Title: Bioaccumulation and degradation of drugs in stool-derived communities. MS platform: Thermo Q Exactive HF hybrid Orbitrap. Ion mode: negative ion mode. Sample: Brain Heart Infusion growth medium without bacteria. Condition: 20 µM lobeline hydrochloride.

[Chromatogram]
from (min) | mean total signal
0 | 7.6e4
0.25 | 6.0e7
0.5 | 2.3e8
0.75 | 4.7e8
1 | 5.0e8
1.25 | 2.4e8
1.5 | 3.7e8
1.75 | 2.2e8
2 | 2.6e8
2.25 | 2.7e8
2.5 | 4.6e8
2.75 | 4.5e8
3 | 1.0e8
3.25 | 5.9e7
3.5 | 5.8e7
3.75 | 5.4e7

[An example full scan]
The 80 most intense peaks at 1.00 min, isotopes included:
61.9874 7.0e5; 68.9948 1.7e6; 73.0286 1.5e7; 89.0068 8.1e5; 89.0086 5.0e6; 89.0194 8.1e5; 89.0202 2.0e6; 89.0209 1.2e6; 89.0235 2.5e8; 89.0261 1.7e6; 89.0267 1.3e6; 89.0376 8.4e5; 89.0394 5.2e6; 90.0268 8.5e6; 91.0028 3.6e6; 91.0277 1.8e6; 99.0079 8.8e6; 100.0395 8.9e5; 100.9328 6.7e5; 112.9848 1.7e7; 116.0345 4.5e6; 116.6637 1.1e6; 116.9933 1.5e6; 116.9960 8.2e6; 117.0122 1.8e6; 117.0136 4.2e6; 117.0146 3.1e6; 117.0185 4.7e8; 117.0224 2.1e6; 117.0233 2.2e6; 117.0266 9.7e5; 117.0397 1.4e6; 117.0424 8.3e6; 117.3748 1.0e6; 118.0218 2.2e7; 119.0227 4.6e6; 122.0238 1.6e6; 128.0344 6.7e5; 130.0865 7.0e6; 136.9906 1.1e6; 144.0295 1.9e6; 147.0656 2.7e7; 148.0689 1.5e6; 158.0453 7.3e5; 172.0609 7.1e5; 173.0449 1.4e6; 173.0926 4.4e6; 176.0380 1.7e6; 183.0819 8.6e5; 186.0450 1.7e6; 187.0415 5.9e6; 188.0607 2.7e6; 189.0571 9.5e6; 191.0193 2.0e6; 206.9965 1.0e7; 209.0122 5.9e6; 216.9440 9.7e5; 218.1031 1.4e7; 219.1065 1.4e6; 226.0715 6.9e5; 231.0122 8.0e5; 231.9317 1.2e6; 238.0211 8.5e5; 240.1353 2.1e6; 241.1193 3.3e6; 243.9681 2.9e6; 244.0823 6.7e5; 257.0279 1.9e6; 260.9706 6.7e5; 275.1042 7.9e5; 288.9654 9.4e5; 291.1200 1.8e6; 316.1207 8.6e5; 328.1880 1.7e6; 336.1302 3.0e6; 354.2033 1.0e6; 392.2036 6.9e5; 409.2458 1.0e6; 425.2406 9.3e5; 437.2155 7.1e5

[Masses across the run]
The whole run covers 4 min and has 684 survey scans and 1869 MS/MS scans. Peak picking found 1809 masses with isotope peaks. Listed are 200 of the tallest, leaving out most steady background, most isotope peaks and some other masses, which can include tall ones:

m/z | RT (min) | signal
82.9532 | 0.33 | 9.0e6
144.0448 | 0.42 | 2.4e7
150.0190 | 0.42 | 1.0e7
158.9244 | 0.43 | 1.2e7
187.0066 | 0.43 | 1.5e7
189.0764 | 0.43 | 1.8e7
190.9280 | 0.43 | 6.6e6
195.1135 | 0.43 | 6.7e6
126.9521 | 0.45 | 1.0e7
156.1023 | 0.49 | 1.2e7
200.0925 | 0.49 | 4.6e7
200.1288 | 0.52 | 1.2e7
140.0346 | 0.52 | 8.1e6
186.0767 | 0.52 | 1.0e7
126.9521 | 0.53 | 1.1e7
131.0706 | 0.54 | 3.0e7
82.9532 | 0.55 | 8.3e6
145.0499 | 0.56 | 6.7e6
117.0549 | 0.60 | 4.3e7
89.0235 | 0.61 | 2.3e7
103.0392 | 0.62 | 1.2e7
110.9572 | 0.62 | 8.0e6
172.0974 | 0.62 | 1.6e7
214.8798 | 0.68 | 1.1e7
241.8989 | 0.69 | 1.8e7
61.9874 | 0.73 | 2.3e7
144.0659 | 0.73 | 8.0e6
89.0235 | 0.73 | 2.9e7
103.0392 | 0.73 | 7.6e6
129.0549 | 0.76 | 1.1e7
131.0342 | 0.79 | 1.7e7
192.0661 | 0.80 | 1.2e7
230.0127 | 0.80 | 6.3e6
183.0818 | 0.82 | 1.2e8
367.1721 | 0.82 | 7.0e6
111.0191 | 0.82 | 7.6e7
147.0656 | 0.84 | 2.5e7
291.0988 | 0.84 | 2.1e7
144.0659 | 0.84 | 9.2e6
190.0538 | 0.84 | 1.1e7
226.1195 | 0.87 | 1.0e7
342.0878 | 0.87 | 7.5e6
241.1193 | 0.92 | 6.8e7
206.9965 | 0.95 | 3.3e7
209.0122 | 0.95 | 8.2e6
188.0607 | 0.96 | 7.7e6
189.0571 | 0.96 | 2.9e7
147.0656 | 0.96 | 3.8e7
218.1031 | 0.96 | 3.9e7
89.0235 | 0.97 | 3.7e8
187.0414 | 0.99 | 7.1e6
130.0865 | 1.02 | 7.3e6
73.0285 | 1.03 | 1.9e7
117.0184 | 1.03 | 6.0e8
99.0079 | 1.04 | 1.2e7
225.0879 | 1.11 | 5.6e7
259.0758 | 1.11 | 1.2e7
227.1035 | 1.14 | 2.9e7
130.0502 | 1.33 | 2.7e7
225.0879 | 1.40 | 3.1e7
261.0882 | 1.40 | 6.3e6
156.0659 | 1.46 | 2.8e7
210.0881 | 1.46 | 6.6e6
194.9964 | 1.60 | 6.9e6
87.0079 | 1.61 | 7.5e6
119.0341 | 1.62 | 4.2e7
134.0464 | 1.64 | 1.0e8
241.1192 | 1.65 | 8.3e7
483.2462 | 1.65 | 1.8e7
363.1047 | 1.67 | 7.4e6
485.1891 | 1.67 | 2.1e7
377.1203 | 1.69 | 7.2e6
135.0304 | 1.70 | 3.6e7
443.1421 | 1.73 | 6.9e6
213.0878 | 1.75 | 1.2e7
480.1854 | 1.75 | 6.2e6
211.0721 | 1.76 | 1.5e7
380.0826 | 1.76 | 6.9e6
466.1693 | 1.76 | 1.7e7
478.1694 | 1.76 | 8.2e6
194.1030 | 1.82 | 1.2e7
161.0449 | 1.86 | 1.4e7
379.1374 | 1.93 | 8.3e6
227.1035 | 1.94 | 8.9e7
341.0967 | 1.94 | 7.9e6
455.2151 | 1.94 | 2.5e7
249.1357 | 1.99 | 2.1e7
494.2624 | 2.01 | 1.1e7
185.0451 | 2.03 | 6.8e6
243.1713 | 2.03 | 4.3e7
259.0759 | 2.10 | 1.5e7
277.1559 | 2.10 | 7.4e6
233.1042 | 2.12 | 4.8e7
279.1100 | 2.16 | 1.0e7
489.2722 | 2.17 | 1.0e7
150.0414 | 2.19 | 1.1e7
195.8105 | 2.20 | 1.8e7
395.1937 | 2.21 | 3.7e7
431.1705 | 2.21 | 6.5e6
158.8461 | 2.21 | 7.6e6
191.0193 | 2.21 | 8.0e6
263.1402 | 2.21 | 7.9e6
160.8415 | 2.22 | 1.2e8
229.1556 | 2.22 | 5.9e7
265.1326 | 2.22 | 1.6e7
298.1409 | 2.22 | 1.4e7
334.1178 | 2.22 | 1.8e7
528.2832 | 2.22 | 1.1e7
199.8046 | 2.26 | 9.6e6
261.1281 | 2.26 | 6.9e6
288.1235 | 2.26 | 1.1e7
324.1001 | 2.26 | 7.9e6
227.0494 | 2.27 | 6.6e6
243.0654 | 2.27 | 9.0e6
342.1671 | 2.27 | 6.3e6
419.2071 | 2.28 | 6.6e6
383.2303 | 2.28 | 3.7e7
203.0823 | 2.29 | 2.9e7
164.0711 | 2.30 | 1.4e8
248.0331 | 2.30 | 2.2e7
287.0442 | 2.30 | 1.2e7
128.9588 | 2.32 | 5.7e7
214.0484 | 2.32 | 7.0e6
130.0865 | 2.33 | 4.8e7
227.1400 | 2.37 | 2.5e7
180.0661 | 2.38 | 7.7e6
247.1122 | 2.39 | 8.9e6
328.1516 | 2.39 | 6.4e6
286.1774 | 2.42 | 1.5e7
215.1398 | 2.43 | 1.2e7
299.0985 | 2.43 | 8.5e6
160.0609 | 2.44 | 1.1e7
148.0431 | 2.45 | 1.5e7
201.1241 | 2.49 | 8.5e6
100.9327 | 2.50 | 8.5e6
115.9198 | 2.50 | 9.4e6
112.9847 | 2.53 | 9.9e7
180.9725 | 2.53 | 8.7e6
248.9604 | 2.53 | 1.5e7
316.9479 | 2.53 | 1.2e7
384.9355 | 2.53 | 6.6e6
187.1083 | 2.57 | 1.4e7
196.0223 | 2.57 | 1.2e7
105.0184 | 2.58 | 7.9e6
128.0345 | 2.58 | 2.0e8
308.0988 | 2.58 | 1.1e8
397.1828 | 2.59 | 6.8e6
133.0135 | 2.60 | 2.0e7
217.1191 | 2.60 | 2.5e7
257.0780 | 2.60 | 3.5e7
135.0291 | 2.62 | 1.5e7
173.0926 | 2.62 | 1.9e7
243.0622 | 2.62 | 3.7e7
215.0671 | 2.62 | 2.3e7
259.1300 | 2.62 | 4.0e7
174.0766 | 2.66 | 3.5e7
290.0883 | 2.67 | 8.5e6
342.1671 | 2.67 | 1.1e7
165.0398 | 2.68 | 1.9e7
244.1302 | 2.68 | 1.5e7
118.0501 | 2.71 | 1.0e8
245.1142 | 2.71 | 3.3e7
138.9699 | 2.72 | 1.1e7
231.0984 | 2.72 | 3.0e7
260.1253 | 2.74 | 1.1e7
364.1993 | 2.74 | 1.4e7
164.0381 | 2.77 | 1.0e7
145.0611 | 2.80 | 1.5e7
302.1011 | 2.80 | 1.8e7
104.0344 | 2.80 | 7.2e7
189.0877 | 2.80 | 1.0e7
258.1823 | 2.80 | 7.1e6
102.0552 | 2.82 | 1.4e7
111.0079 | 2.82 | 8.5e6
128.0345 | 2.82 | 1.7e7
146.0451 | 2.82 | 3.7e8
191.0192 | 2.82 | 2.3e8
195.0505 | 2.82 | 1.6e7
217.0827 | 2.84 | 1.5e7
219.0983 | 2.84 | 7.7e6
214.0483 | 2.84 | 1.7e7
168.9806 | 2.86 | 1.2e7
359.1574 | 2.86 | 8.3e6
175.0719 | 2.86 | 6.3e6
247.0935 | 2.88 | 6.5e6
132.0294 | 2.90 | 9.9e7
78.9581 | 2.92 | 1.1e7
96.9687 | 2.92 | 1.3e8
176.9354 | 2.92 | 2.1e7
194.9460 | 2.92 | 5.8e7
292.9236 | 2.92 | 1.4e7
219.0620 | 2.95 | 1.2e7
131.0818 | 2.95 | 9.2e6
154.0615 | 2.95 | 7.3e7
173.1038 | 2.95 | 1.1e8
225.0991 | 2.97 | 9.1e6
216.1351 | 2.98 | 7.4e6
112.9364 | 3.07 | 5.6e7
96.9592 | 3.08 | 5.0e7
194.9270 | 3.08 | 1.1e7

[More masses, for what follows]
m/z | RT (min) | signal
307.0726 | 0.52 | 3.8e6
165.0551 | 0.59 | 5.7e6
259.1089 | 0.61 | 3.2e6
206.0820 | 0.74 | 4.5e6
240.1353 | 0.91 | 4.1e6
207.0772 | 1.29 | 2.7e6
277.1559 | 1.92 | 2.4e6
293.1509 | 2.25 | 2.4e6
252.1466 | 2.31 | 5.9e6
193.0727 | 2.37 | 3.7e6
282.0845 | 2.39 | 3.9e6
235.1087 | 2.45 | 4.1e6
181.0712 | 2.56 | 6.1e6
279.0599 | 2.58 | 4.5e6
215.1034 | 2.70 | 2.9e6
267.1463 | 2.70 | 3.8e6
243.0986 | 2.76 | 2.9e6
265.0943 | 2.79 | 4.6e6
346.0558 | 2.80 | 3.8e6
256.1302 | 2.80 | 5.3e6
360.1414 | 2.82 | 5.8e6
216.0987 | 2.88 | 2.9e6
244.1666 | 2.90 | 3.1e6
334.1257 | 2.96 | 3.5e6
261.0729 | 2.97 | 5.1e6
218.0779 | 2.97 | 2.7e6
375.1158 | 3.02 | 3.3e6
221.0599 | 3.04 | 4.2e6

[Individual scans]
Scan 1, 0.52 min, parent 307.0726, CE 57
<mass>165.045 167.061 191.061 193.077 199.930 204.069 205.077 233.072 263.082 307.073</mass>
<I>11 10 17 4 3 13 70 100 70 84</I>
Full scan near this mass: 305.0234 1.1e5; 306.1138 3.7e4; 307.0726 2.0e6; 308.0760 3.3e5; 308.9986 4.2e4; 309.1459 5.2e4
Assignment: Likely Flazin, O=C(O)c1cc2c([nH]c3ccccc32)c(-c2ccc(CO)o2)n1 (C17H12N2O4, [M-H]-).
Structure candidates for C17H12N2O4 [M-H]-, most likely first:
  Flazin, O=C(O)c1cc2c([nH]c3ccccc32)c(-c2ccc(CO)o2)n1: 75%
  not listed: 25%
Annotated peaks:
  307.073 = precursor
  263.082 = C16H11N2O2-
  233.072 = C15H9N2O-
  205.077 = C14H9N2-
  193.077 = C13H9N2-
  191.061 = C13H7N2-
  167.061 = C11H7N2-

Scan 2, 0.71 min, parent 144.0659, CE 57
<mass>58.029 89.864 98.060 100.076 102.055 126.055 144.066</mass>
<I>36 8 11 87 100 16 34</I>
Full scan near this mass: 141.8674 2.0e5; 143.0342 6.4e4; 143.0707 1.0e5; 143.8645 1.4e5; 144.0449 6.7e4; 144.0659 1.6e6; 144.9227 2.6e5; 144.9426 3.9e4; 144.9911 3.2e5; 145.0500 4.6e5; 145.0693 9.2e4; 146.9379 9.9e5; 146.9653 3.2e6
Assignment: 4-acetamidobutanoate, C6H11NO3, [M-H]-, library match (level 2). SMILES CC(O)=NCCCC(=O)O Stereochemistry is not determined.
Annotated peaks:
  144.066 = precursor
  126.055 = C6H8NO2-
  102.055 = C4H8NO2-
  100.076 = C5H10NO-
  98.060 = C5H8NO-
  58.029 = C2H4NO-

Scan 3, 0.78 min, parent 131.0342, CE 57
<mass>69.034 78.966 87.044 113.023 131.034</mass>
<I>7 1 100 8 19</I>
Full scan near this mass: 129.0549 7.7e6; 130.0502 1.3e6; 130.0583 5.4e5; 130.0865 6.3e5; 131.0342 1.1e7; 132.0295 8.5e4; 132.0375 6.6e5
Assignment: Tentatively Glutaric acid, O=C(O)CCCC(=O)O (C5H8O4, [M-H]-).
Structure candidates for C5H8O4 [M-H]-, most likely first:
  Glutaric acid, O=C(O)CCCC(=O)O: 65%
  Methylsuccinic acid, CC(CC(=O)O)C(=O)O: 4%
  2-hydroxy-2-methyl-3-oxobutanoic acid, CC(=O)C(C)(O)C(=O)O: 3%
  not listed: 28%
Annotated peaks:
  131.034 = precursor
  113.023 = C5H5O3-
  87.044 = C4H7O2-
  69.034 = C4H5O-

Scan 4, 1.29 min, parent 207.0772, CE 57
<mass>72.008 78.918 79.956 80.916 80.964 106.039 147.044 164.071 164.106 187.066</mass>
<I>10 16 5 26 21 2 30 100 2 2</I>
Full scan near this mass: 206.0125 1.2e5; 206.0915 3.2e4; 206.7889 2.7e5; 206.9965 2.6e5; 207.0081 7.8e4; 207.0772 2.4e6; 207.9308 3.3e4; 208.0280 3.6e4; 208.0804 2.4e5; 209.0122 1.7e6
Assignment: Likely N-carbamoylphenylalanine, NC(=O)NC(Cc1ccccc1)C(=O)O (C10H12N2O3, [M-H]-). Likely class: Carboxylic acids and derivatives.
Structure candidates for C10H12N2O3 [M-H]-, most likely first:
  N-carbamoylphenylalanine, NC(=O)NC(Cc1ccccc1)C(=O)O: 77%
  not listed: 23%
Annotated peaks:
  164.071 = C9H10NO2-
  147.044 = C9H7O2-
  72.008 = C2H2NO2-

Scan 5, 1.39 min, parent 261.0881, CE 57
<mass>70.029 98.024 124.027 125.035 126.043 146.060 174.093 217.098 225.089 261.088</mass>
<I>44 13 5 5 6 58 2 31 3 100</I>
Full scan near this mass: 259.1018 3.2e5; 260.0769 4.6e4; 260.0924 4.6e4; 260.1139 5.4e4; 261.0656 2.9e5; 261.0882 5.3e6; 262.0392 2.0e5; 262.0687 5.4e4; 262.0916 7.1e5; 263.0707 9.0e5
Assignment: Tentatively O=C(O)CC1NC(=O)C(Cc2ccccc2)NC1=O or a related isomer (C13H14N2O4, [M-H]-). Likely class: Carboxylic acids and derivatives.
Annotated peaks:
  261.088 = precursor
  217.098 = C12H13N2O2-
  146.060 = C9H8NO-
  125.035 = C5H5N2O2-
  98.024 = C4H4NO2-
  70.029 = C3H4NO-

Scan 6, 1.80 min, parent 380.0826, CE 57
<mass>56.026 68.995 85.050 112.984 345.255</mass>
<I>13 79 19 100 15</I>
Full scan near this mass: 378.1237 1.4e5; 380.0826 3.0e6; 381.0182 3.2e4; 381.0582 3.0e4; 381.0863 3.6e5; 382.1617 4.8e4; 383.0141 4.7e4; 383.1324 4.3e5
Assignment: Likely Adenosine, Nc1ncnc2c1ncn2C1OC(CO)C(O)C1O (C10H13N5O4, [M+CF3COO]-). This ion alone may not settle the call.
Annotated peaks:
  112.984 = C2F3O2-
  68.995 = CF3-

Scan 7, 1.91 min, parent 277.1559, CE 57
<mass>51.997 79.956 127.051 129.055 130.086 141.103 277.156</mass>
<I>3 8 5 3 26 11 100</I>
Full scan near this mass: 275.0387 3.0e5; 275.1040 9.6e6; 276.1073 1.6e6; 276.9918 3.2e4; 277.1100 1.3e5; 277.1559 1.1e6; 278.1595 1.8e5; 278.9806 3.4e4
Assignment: Tentatively H-Phe-Leu-OH, CC(C)CC(NC(=O)C(N)Cc1ccccc1)C(=O)O or a related isomer (C15H22N2O3, [M-H]-). Likely class: Carboxylic acids and derivatives.
Structure candidates for C15H22N2O3 [M-H]-, most likely first:
  H-Phe-Leu-OH, CC(C)CC(NC(=O)C(N)Cc1ccccc1)C(=O)O: 15%
  Phenylalanylisoleucine, CCC(C)C(NC(=O)C(N)Cc1ccccc1)C(=O)O: 13%
  not listed: 72%
Annotated peaks:
  277.156 = precursor
  141.103 = C7H13N2O-
  130.086 = C6H12NO2-
  129.055 = C6H9O3-
  127.051 = C5H7N2O2-

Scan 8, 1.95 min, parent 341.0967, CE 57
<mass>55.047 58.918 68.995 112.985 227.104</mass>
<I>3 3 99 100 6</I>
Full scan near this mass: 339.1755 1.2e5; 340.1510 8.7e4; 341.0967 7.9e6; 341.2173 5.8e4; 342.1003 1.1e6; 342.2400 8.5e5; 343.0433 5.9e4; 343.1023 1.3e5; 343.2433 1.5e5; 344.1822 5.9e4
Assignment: Tentatively Pyroglutamylvaline, CC(C)C(NC(=O)C1CCC(=O)N1)C(=O)O or a related isomer (C10H16N2O4, [M+CF3COO]-). Likely class: Carboxylic acids and derivatives. This ion alone may not settle the call.
Annotated peaks:
  112.985 = C2F3O2-
  68.995 = CF3-

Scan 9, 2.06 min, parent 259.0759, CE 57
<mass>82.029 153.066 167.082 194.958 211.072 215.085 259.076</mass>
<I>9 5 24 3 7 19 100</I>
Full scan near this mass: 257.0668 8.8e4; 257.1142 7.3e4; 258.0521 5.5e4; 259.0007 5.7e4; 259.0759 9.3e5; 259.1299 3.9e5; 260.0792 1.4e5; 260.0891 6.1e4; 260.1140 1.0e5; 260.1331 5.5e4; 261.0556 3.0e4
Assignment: [M-H]- of C10H16N2O4S; probably PyroGlu-Met, CSCCC(NC(=O)C1CCC(=O)N1)C(=O)O or a near isomer. Likely class: Carboxylic acids and derivatives.
Annotated peaks:
  259.076 = precursor
  215.085 = C9H15N2O2S-
  211.072 = C9H11N2O4-
  167.082 = C8H11N2O2-
  153.066 = C7H9N2O2-
  82.029 = C4H4NO-

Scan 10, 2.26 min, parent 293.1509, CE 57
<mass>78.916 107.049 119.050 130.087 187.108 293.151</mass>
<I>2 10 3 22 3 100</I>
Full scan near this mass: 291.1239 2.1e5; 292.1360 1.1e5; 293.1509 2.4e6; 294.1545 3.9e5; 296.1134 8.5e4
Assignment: Tentatively H-Tyr-Leu-OH, CC(C)CC(NC(=O)C(N)Cc1ccc(O)cc1)C(=O)O or a related isomer (C15H22N2O4, [M-H]-). Likely class: Carboxylic acids and derivatives.
Annotated peaks:
  293.151 = precursor
  187.108 = C8H15N2O3-
  130.087 = C6H12NO2-
  119.050 = C8H7O-
  107.049 = C7H7O-

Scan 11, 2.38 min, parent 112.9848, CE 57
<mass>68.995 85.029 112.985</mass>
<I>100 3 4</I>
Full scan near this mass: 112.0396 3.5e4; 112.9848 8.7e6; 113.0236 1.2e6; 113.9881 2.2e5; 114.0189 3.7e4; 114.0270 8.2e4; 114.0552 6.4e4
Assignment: Likely Trifluoroacetic acid, O=C(O)C(F)(F)F (C2HF3O2, [M-H]-). Likely class: Carboxylic acids and derivatives.
Structure candidates for C2HF3O2 [M-H]-, most likely first:
  Trifluoroacetic acid, O=C(O)C(F)(F)F: 82%
  not listed: 18%
Annotated peaks:
  112.985 = precursor
  68.995 = CF3-

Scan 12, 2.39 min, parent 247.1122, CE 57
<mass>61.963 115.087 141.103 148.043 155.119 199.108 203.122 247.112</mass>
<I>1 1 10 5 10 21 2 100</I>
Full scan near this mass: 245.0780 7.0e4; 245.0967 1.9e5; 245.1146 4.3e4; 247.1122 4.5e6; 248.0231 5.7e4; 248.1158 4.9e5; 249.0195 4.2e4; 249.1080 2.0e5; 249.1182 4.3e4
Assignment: [M-H]- of C10H20N2O3S; probably CSCCC(NC(=O)C(N)C(C)C)C(=O)O or a near isomer. Likely class: Carboxylic acids and derivatives.
Annotated peaks:
  247.112 = precursor
  203.122 = C9H19N2OS-
  199.108 = C9H15N2O3-
  155.119 = C8H15N2O-
  148.043 = C5H10NO2S-
  141.103 = C7H13N2O-
  115.087 = C5H11N2O-

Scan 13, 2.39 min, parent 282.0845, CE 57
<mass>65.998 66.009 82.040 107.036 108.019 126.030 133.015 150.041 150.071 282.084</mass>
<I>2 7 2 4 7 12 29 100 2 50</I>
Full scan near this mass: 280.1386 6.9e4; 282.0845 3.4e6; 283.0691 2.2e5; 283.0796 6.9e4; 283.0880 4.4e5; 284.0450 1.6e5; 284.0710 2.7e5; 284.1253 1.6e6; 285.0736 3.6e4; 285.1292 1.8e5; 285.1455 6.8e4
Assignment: Guanosine, C10H13N5O5, [M-H]-, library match (level 2). SMILES OC1C(O)C(CO)OC1n1cnc2c(=O)nc(N)[nH]c21. Compound class: Nucleosides, nucleotides, and analogues / Purine nucleosides.
Annotated peaks:
  282.084 = precursor
  150.041 = C5H4N5O-
  126.030 = C4H4N3O2-
  108.019 = C4H2N3O-
  107.036 = C4H3N4-

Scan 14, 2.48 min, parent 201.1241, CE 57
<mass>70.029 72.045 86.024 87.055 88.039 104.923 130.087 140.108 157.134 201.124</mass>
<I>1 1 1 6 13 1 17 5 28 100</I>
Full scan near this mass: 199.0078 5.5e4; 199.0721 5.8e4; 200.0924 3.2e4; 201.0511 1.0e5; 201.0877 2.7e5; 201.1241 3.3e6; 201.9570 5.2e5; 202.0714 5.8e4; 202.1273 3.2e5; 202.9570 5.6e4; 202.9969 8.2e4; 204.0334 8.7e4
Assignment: [M-H]- of Ala-Leu (C9H18N2O3); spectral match. CC(C)CC(NC(=O)C(C)N)C(=O)O The spectrum does not separate it from Ala-Ile (CCC(C)C(NC(=O)C(C)N)C(=O)O).
Annotated peaks:
  201.124 = precursor
  157.134 = C8H17N2O-
  140.108 = C8H14NO-
  130.087 = C6H12NO2-
  87.055 = C3H7N2O-
  70.029 = C3H4NO-

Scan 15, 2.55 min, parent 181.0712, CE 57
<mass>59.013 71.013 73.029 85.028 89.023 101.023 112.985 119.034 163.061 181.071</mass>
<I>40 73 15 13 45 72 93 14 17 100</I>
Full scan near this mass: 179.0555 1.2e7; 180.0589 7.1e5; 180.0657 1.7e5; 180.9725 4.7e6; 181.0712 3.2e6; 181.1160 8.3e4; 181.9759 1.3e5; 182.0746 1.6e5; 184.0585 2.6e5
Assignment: [M-H]- of C6H14O6; probably Mannitol, OCC(O)C(O)C(O)C(O)CO or a near isomer. Likely class: Organooxygen compounds. The spectrum may be mixed.
Annotated peaks:
  181.071 = precursor
  163.061 = C6H11O5-
  119.034 = C4H7O4-
  101.023 = C4H5O3-
  89.023 = C3H5O3-
  85.028 = C4H5O2-
  73.029 = C3H5O2-
  71.013 = C3H3O2-
  59.013 = C2H3O2-

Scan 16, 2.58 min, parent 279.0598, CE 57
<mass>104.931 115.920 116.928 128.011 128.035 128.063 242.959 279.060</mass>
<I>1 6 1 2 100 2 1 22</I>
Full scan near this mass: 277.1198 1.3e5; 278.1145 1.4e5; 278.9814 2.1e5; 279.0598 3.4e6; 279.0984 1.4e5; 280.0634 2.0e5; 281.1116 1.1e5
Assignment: Tentatively PyroGlu-Glu, O=C(O)CCC(NC(=O)C1CCC(=O)N1)C(=O)O or a related isomer (C10H14N2O6, [M+Na-2H]-). This ion alone may not settle the call.
Annotated peaks:
  279.060 = precursor
  128.035 = C5H6NO3-

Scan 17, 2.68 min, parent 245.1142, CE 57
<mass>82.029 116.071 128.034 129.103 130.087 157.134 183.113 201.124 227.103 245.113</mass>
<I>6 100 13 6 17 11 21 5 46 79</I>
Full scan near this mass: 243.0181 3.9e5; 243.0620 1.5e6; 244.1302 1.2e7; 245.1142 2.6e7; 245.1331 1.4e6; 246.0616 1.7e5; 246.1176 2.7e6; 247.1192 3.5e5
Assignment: [M-H]- of C10H18N2O5. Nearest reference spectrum Val-Glu, CC(C)C(N)C(=O)NC(CCC(=O)O)C(=O)O; the fit is partial, so an isomer is as likely. Compound class: Carboxylic acids and derivatives.
Annotated peaks:
  245.113 = precursor
  227.103 = C10H15N2O4-
  201.124 = C9H17N2O3-
  183.113 = C9H15N2O2-
  157.134 = C8H17N2O-
  128.034 = C5H6NO3-
  116.071 = C5H10NO2-

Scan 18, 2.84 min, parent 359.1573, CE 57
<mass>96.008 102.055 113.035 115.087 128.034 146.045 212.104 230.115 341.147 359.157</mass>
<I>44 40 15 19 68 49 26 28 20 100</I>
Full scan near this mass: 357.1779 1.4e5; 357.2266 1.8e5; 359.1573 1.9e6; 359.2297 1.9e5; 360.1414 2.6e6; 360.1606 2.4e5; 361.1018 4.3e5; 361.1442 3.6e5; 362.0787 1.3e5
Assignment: Tentatively Val-Asn-Glu, CC(C)C(N)C(=O)NC(CC(N)=O)C(=O)NC(CCC(=O)O)C(=O)O or a related isomer (C14H24N4O7, [M-H]-). Likely class: Polypeptides.
Annotated peaks:
  359.157 = precursor
  146.045 = C5H8NO4-
  128.034 = C5H6NO3-
  115.087 = C5H11N2O-
  113.035 = C4H5N2O2-
  102.055 = C4H8NO2-
  96.008 = C4H2NO2-

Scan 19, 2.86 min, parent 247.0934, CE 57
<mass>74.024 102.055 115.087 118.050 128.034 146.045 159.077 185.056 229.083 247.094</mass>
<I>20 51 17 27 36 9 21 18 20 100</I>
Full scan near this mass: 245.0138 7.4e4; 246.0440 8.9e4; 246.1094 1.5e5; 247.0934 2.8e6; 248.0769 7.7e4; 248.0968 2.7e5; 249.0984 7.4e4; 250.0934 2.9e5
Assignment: Tentatively Thr-Glu, CC(O)C(N)C(=O)NC(CCC(=O)O)C(=O)O or a related isomer (C9H16N2O6, [M-H]-).
Annotated peaks:
  247.094 = precursor
  229.083 = C9H13N2O5-
  185.056 = C7H9N2O4-
  159.077 = C6H11N2O3-
  146.045 = C5H8NO4-
  128.034 = C5H6NO3-
  118.050 = C4H8NO3-
  115.087 = C5H11N2O-
  102.055 = C4H8NO2-
  74.024 = C2H4NO2-

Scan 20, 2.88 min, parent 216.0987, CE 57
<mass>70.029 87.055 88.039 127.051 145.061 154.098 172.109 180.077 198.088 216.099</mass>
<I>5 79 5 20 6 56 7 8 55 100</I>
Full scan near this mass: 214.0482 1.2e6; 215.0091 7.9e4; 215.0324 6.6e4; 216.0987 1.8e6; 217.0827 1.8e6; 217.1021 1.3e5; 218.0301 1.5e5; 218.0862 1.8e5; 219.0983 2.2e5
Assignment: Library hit: Alanyl-l-glutamine; C8H15N3O4; [M-H]-; CC(N)C(=O)NC(CCC(N)=O)C(=O)O.
Annotated peaks:
  216.099 = precursor
  198.088 = C8H12N3O3-
  180.077 = C8H10N3O2-
  172.109 = C7H14N3O2-
  154.098 = C7H12N3O-
  145.061 = C5H9N2O3-
  127.051 = C5H7N2O2-
  87.055 = C3H7N2O-

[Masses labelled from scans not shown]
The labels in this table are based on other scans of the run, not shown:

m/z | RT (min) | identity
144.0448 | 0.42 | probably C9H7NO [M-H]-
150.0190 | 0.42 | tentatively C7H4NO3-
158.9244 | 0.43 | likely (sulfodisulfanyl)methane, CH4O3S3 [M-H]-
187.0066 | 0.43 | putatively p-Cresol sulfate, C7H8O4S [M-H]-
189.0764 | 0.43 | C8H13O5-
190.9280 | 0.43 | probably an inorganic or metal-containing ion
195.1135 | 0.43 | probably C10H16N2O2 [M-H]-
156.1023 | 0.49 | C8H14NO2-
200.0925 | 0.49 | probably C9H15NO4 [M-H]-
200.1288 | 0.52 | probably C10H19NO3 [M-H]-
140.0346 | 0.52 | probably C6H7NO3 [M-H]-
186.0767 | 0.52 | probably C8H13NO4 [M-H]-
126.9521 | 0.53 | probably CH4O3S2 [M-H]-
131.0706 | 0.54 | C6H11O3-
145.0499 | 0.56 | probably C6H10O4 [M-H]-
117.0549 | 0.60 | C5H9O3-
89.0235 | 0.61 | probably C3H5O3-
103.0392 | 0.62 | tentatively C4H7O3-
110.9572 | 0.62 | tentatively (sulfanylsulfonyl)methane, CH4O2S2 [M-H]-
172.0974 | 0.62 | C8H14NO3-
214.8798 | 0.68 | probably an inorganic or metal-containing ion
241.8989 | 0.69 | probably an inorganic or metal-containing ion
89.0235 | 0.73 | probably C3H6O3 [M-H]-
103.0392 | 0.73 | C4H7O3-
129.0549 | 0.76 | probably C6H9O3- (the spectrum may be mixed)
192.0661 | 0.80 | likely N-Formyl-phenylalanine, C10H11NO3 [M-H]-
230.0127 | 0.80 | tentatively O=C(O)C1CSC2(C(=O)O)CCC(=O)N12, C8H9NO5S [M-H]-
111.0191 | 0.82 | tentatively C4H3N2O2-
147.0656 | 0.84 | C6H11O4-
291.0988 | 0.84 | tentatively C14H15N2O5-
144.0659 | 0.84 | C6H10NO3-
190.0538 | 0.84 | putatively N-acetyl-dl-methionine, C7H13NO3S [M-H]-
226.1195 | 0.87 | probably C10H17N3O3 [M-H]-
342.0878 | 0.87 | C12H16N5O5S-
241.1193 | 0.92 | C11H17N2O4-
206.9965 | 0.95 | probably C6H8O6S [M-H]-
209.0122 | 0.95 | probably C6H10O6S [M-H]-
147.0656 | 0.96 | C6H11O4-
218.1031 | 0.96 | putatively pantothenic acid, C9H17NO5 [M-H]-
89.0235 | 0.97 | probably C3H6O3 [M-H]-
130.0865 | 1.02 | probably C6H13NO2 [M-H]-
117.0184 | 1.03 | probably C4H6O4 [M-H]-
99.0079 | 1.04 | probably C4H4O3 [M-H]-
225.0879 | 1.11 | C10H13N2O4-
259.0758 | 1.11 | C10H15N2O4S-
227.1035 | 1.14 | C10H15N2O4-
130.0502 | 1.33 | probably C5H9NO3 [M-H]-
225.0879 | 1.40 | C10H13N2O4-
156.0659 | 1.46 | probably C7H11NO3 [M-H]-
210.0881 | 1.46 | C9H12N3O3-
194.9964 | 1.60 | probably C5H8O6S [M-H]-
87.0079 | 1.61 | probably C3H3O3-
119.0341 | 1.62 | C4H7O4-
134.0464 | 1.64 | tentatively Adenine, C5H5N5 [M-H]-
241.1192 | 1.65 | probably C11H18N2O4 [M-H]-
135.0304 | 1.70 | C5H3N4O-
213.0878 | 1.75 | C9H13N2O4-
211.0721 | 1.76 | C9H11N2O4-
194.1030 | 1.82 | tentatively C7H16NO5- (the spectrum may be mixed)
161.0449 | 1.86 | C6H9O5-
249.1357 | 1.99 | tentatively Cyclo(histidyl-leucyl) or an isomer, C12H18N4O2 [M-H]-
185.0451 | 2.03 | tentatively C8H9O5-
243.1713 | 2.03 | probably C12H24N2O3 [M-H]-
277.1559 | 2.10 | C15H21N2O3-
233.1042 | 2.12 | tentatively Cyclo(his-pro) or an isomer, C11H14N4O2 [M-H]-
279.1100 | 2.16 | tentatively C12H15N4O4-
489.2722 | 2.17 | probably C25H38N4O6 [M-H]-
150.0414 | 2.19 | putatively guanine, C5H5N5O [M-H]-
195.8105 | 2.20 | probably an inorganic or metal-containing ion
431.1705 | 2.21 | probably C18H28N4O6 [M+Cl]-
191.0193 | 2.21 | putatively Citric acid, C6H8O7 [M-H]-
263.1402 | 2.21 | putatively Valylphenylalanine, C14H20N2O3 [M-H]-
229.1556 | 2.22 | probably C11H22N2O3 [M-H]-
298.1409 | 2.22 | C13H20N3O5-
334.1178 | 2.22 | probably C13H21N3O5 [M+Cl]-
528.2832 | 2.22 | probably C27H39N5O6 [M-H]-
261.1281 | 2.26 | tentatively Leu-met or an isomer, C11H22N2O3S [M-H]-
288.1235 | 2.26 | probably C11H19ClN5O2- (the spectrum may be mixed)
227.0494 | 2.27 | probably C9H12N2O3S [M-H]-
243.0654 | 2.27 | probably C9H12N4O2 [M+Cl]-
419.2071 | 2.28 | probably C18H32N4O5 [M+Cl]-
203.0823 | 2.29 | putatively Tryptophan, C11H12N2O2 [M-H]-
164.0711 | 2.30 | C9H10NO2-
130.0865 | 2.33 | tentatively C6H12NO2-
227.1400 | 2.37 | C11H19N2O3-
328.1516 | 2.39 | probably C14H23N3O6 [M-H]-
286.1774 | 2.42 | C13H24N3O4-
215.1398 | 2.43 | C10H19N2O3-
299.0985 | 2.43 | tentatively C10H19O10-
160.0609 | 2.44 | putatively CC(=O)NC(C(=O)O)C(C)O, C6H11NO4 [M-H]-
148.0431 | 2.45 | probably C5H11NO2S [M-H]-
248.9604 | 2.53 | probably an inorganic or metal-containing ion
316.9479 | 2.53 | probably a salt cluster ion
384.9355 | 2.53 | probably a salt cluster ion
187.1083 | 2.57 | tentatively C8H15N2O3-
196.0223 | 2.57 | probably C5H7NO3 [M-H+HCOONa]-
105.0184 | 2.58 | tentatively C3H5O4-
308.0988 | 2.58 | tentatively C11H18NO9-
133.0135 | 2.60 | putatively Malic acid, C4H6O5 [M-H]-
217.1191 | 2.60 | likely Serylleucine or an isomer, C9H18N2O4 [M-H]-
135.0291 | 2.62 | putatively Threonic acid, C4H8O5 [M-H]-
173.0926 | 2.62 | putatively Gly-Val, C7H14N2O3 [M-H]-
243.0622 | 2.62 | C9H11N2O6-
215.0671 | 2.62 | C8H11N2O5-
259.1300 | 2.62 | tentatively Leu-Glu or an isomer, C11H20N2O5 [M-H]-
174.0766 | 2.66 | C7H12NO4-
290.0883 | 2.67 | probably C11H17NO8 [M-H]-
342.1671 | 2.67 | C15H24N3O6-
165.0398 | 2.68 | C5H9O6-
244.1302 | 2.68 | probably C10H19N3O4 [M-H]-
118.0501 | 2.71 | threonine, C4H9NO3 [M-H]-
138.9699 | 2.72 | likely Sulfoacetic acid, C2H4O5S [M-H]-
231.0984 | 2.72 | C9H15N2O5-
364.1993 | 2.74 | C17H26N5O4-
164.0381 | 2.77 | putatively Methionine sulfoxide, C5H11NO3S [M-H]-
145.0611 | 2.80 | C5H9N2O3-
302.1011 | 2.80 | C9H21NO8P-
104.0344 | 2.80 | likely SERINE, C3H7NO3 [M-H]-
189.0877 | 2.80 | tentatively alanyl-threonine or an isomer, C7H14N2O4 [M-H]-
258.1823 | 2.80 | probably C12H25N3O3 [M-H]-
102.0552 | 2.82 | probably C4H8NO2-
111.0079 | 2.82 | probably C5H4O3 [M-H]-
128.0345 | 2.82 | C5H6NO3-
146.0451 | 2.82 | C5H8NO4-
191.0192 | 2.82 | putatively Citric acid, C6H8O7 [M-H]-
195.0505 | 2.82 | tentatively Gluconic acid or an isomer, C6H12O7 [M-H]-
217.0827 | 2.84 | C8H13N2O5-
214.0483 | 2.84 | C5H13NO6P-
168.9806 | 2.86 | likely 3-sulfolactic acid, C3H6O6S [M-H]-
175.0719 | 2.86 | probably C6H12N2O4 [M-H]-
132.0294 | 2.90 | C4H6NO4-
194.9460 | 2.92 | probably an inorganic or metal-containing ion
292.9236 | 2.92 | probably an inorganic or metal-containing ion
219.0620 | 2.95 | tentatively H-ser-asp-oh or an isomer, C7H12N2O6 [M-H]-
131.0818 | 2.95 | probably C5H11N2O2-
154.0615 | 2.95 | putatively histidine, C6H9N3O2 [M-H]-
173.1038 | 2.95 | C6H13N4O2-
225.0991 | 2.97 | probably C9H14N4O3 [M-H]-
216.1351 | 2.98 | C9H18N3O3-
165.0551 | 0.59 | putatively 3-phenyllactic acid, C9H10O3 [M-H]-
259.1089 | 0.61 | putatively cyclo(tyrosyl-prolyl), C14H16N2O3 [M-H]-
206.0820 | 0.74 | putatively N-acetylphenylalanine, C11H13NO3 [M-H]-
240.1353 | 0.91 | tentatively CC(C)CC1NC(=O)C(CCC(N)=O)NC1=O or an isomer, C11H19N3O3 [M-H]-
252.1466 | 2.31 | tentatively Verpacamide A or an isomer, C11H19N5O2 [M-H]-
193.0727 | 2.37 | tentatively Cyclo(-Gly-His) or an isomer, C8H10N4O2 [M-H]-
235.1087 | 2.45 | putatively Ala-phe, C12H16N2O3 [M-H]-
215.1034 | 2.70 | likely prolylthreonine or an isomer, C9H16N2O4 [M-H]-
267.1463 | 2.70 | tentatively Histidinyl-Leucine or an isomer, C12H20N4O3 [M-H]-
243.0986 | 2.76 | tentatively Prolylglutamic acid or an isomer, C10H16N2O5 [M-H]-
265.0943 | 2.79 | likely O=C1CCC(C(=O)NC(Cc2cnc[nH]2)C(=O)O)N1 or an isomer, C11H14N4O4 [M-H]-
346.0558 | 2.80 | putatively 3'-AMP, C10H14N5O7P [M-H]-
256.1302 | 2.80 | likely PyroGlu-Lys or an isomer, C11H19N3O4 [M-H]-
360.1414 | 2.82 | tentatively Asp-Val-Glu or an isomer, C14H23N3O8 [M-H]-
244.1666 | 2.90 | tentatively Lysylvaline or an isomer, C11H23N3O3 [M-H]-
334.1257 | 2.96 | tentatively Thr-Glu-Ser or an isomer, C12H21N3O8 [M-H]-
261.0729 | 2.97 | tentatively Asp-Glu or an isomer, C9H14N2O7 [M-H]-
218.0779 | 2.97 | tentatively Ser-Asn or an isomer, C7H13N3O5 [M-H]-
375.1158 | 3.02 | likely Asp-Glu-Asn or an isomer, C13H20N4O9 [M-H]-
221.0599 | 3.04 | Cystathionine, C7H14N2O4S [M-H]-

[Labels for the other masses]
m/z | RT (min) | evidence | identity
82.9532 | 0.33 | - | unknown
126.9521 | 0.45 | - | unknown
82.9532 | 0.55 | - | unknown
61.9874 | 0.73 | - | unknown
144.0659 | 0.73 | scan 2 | putatively 4-acetamidobutanoate, C6H11NO3 [M-H]-
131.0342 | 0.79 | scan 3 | tentatively Glutaric acid, C5H8O4 [M-H]-
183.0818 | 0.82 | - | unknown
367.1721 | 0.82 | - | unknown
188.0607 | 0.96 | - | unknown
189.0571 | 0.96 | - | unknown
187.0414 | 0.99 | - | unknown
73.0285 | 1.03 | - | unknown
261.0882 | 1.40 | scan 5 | tentatively O=C(O)CC1NC(=O)C(Cc2ccccc2)NC1=O or an isomer, C13H14N2O4 [M-H]-
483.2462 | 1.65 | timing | probably [2M-H]- of the molecule that gives 241.1192 (C11H18N2O4)
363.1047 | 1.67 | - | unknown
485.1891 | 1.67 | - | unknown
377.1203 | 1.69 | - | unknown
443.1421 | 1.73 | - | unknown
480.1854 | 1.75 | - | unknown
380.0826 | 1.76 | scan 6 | likely Adenosine, C10H13N5O4 [M+CF3COO]-
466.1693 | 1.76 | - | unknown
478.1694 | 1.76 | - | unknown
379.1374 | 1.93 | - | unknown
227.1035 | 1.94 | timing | probably [M-H]- of the molecule that gives 341.0967 (tentatively Pyroglutamylvaline or an isomer)
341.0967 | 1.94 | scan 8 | tentatively Pyroglutamylvaline or an isomer, C10H16N2O4 [M+CF3COO]-
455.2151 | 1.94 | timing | probably [2M-H]- of the molecule that gives 341.0967 (tentatively Pyroglutamylvaline or an isomer)
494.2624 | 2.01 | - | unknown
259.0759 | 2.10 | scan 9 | likely PyroGlu-Met or an isomer, C10H16N2O4S [M-H]-
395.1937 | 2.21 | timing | probably [M-H]- of the molecule that gives 431.1705 (C18H28N4O6)
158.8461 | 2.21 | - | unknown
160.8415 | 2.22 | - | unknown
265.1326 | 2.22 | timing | probably [M+Cl]- of the molecule that gives 229.1556 (C11H22N2O3)
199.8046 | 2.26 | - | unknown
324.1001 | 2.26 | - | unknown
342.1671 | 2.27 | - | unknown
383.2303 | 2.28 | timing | probably [M-H]- of the molecule that gives 419.2071 (C18H32N4O5)
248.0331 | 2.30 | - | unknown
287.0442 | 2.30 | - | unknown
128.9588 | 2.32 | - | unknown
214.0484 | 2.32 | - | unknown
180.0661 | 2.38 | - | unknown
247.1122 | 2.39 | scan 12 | likely CSCCC(NC(=O)C(N)C(C)C)C(=O)O or an isomer, C10H20N2O3S [M-H]-
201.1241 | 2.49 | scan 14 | putatively Ala-Leu or an isomer, C9H18N2O3 [M-H]-
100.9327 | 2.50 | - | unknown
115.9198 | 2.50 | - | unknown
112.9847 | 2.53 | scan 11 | likely Trifluoroacetic acid, C2HF3O2 [M-H]-, usually a lab contaminant
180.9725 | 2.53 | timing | probably [M-H+HCOONa]- of the molecule that gives 112.9847 (likely Trifluoroacetic acid), usually a lab contaminant
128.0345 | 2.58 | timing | probably [M-H]- of the molecule that gives 196.0223 (C5H7NO3)
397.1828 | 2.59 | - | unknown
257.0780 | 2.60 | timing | probably [M-H]- of the molecule that gives 279.0599 (tentatively PyroGlu-Glu or an isomer)
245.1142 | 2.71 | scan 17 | tentatively Val-Glu or an isomer, C10H18N2O5 [M-H]-
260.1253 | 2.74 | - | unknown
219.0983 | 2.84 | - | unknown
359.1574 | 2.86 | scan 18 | tentatively Val-Asn-Glu or an isomer, C14H24N4O7 [M-H]-
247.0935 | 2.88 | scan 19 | tentatively Thr-Glu or an isomer, C9H16N2O6 [M-H]-
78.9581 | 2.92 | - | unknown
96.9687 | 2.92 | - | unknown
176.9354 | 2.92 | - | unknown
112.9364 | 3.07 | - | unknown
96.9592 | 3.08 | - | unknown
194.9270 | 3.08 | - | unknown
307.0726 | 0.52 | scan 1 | likely Flazin, C17H12N2O4 [M-H]-
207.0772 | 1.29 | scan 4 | likely N-carbamoylphenylalanine, C10H12N2O3 [M-H]-
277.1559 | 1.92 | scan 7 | tentatively H-Phe-Leu-OH or an isomer, C15H22N2O3 [M-H]-
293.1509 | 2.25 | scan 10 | tentatively H-Tyr-Leu-OH or an isomer, C15H22N2O4 [M-H]-
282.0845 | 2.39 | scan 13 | putatively Guanosine, C10H13N5O5 [M-H]-
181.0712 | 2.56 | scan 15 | likely Mannitol or an isomer, C6H14O6 [M-H]- (the spectrum may be mixed)
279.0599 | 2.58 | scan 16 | tentatively PyroGlu-Glu or an isomer, C10H14N2O6 [M+Na-2H]-
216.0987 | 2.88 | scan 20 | putatively Alanyl-l-glutamine, C8H15N3O4 [M-H]-

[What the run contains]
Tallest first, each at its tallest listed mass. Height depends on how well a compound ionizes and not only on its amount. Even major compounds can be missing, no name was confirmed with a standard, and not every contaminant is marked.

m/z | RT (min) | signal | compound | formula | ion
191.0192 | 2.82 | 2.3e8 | putatively Citric acid | C6H8O7 | [M-H]-
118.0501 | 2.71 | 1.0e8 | threonine | C4H9NO3 | [M-H]-
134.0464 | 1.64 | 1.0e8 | tentatively Adenine | C5H5N5 | [M-H]-
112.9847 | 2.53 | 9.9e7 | likely Trifluoroacetic acid, usually a lab contaminant | C2HF3O2 | [M-H]-
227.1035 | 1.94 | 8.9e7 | tentatively Pyroglutamylvaline or an isomer | C10H16N2O4 | probably [M-H]-
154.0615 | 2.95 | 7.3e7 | putatively histidine | C6H9N3O2 | [M-H]-
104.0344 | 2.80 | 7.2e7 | likely SERINE | C3H7NO3 | [M-H]-
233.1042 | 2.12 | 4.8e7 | tentatively Cyclo(his-pro) or an isomer | C11H14N4O2 | [M-H]-
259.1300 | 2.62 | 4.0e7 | tentatively Leu-Glu or an isomer | C11H20N2O5 | [M-H]-
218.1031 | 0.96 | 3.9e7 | putatively pantothenic acid | C9H17NO5 | [M-H]-
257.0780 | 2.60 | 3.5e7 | tentatively PyroGlu-Glu or an isomer | C10H14N2O6 | probably [M-H]-
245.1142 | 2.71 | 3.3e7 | tentatively Val-Glu or an isomer | C10H18N2O5 | [M-H]-
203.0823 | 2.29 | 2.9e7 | putatively Tryptophan | C11H12N2O2 | [M-H]-
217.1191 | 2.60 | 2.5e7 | likely Serylleucine or an isomer | C9H18N2O4 | [M-H]-
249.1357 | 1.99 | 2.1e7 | tentatively Cyclo(histidyl-leucyl) or an isomer | C12H18N4O2 | [M-H]-
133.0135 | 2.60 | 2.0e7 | putatively Malic acid | C4H6O5 | [M-H]-
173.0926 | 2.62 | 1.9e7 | putatively Gly-Val | C7H14N2O3 | [M-H]-
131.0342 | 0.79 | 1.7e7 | tentatively Glutaric acid | C5H8O4 | [M-H]-
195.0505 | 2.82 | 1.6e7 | tentatively Gluconic acid or an isomer | C6H12O7 | [M-H]-
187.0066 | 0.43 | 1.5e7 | putatively p-Cresol sulfate | C7H8O4S | [M-H]-
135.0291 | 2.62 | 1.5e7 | putatively Threonic acid | C4H8O5 | [M-H]-
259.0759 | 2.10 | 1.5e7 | likely PyroGlu-Met or an isomer | C10H16N2O4S | [M-H]-
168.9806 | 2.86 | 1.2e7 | likely 3-sulfolactic acid | C3H6O6S | [M-H]-
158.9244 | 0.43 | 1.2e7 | likely (sulfodisulfanyl)methane | CH4O3S3 | [M-H]-
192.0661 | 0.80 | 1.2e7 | likely N-Formyl-phenylalanine | C10H11NO3 | [M-H]-
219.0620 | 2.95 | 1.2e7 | tentatively H-ser-asp-oh or an isomer | C7H12N2O6 | [M-H]-
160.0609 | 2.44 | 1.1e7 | putatively CC(=O)NC(C(=O)O)C(C)O | C6H11NO4 | [M-H]-
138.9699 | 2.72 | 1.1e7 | likely Sulfoacetic acid | C2H4O5S | [M-H]-
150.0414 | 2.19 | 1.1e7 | putatively guanine | C5H5N5O | [M-H]-
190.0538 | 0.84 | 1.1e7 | putatively N-acetyl-dl-methionine | C7H13NO3S | [M-H]-
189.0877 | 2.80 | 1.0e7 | tentatively alanyl-threonine or an isomer | C7H14N2O4 | [M-H]-
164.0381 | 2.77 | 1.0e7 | putatively Methionine sulfoxide | C5H11NO3S | [M-H]-
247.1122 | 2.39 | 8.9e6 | likely CSCCC(NC(=O)C(N)C(C)C)C(=O)O or an isomer | C10H20N2O3S | [M-H]-
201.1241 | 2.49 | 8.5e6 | putatively Ala-Leu or an isomer | C9H18N2O3 | [M-H]-
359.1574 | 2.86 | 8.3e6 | tentatively Val-Asn-Glu or an isomer | C14H24N4O7 | [M-H]-
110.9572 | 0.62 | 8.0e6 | tentatively (sulfanylsulfonyl)methane | CH4O2S2 | [M-H]-
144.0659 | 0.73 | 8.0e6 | putatively 4-acetamidobutanoate | C6H11NO3 | [M-H]-
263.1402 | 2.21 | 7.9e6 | putatively Valylphenylalanine | C14H20N2O3 | [M-H]-
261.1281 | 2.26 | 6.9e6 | tentatively Leu-met or an isomer | C11H22N2O3S | [M-H]-
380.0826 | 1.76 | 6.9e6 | likely Adenosine | C10H13N5O4 | [M+CF3COO]-
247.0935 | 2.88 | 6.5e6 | tentatively Thr-Glu or an isomer | C9H16N2O6 | [M-H]-
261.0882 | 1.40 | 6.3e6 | tentatively O=C(O)CC1NC(=O)C(Cc2ccccc2)NC1=O or an isomer | C13H14N2O4 | [M-H]-
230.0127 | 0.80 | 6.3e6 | tentatively O=C(O)C1CSC2(C(=O)O)CCC(=O)N12 | C8H9NO5S | [M-H]-
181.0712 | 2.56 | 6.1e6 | likely Mannitol or an isomer (the spectrum may be mixed) | C6H14O6 | [M-H]-
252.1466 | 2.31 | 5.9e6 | tentatively Verpacamide A or an isomer | C11H19N5O2 | [M-H]-
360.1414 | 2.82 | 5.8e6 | tentatively Asp-Val-Glu or an isomer | C14H23N3O8 | [M-H]-
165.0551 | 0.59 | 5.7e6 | putatively 3-phenyllactic acid | C9H10O3 | [M-H]-
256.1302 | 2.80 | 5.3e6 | likely PyroGlu-Lys or an isomer | C11H19N3O4 | [M-H]-
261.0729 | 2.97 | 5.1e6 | tentatively Asp-Glu or an isomer | C9H14N2O7 | [M-H]-
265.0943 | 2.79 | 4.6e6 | likely O=C1CCC(C(=O)NC(Cc2cnc[nH]2)C(=O)O)N1 or an isomer | C11H14N4O4 | [M-H]-
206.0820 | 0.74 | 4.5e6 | putatively N-acetylphenylalanine | C11H13NO3 | [M-H]-
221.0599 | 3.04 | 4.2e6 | Cystathionine | C7H14N2O4S | [M-H]-
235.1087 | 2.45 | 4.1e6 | putatively Ala-phe | C12H16N2O3 | [M-H]-
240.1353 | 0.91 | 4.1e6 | tentatively CC(C)CC1NC(=O)C(CCC(N)=O)NC1=O or an isomer | C11H19N3O3 | [M-H]-
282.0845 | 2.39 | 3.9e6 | putatively Guanosine | C10H13N5O5 | [M-H]-
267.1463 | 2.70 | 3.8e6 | tentatively Histidinyl-Leucine or an isomer | C12H20N4O3 | [M-H]-
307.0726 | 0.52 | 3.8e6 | likely Flazin | C17H12N2O4 | [M-H]-
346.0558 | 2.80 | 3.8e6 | putatively 3'-AMP | C10H14N5O7P | [M-H]-
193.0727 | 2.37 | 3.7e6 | tentatively Cyclo(-Gly-His) or an isomer | C8H10N4O2 | [M-H]-
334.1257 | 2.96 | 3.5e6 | tentatively Thr-Glu-Ser or an isomer | C12H21N3O8 | [M-H]-
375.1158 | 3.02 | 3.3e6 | likely Asp-Glu-Asn or an isomer | C13H20N4O9 | [M-H]-
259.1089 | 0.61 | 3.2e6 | putatively cyclo(tyrosyl-prolyl) | C14H16N2O3 | [M-H]-
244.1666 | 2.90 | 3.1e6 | tentatively Lysylvaline or an isomer | C11H23N3O3 | [M-H]-
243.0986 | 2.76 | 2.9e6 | tentatively Prolylglutamic acid or an isomer | C10H16N2O5 | [M-H]-
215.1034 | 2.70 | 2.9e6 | likely prolylthreonine or an isomer | C9H16N2O4 | [M-H]-
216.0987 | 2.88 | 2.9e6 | putatively Alanyl-l-glutamine | C8H15N3O4 | [M-H]-
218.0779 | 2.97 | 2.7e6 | tentatively Ser-Asn or an isomer | C7H13N3O5 | [M-H]-
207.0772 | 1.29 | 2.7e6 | likely N-carbamoylphenylalanine | C10H12N2O3 | [M-H]-
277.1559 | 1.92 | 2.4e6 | tentatively H-Phe-Leu-OH or an isomer | C15H22N2O3 | [M-H]-
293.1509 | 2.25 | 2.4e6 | tentatively H-Tyr-Leu-OH or an isomer | C15H22N2O4 | [M-H]-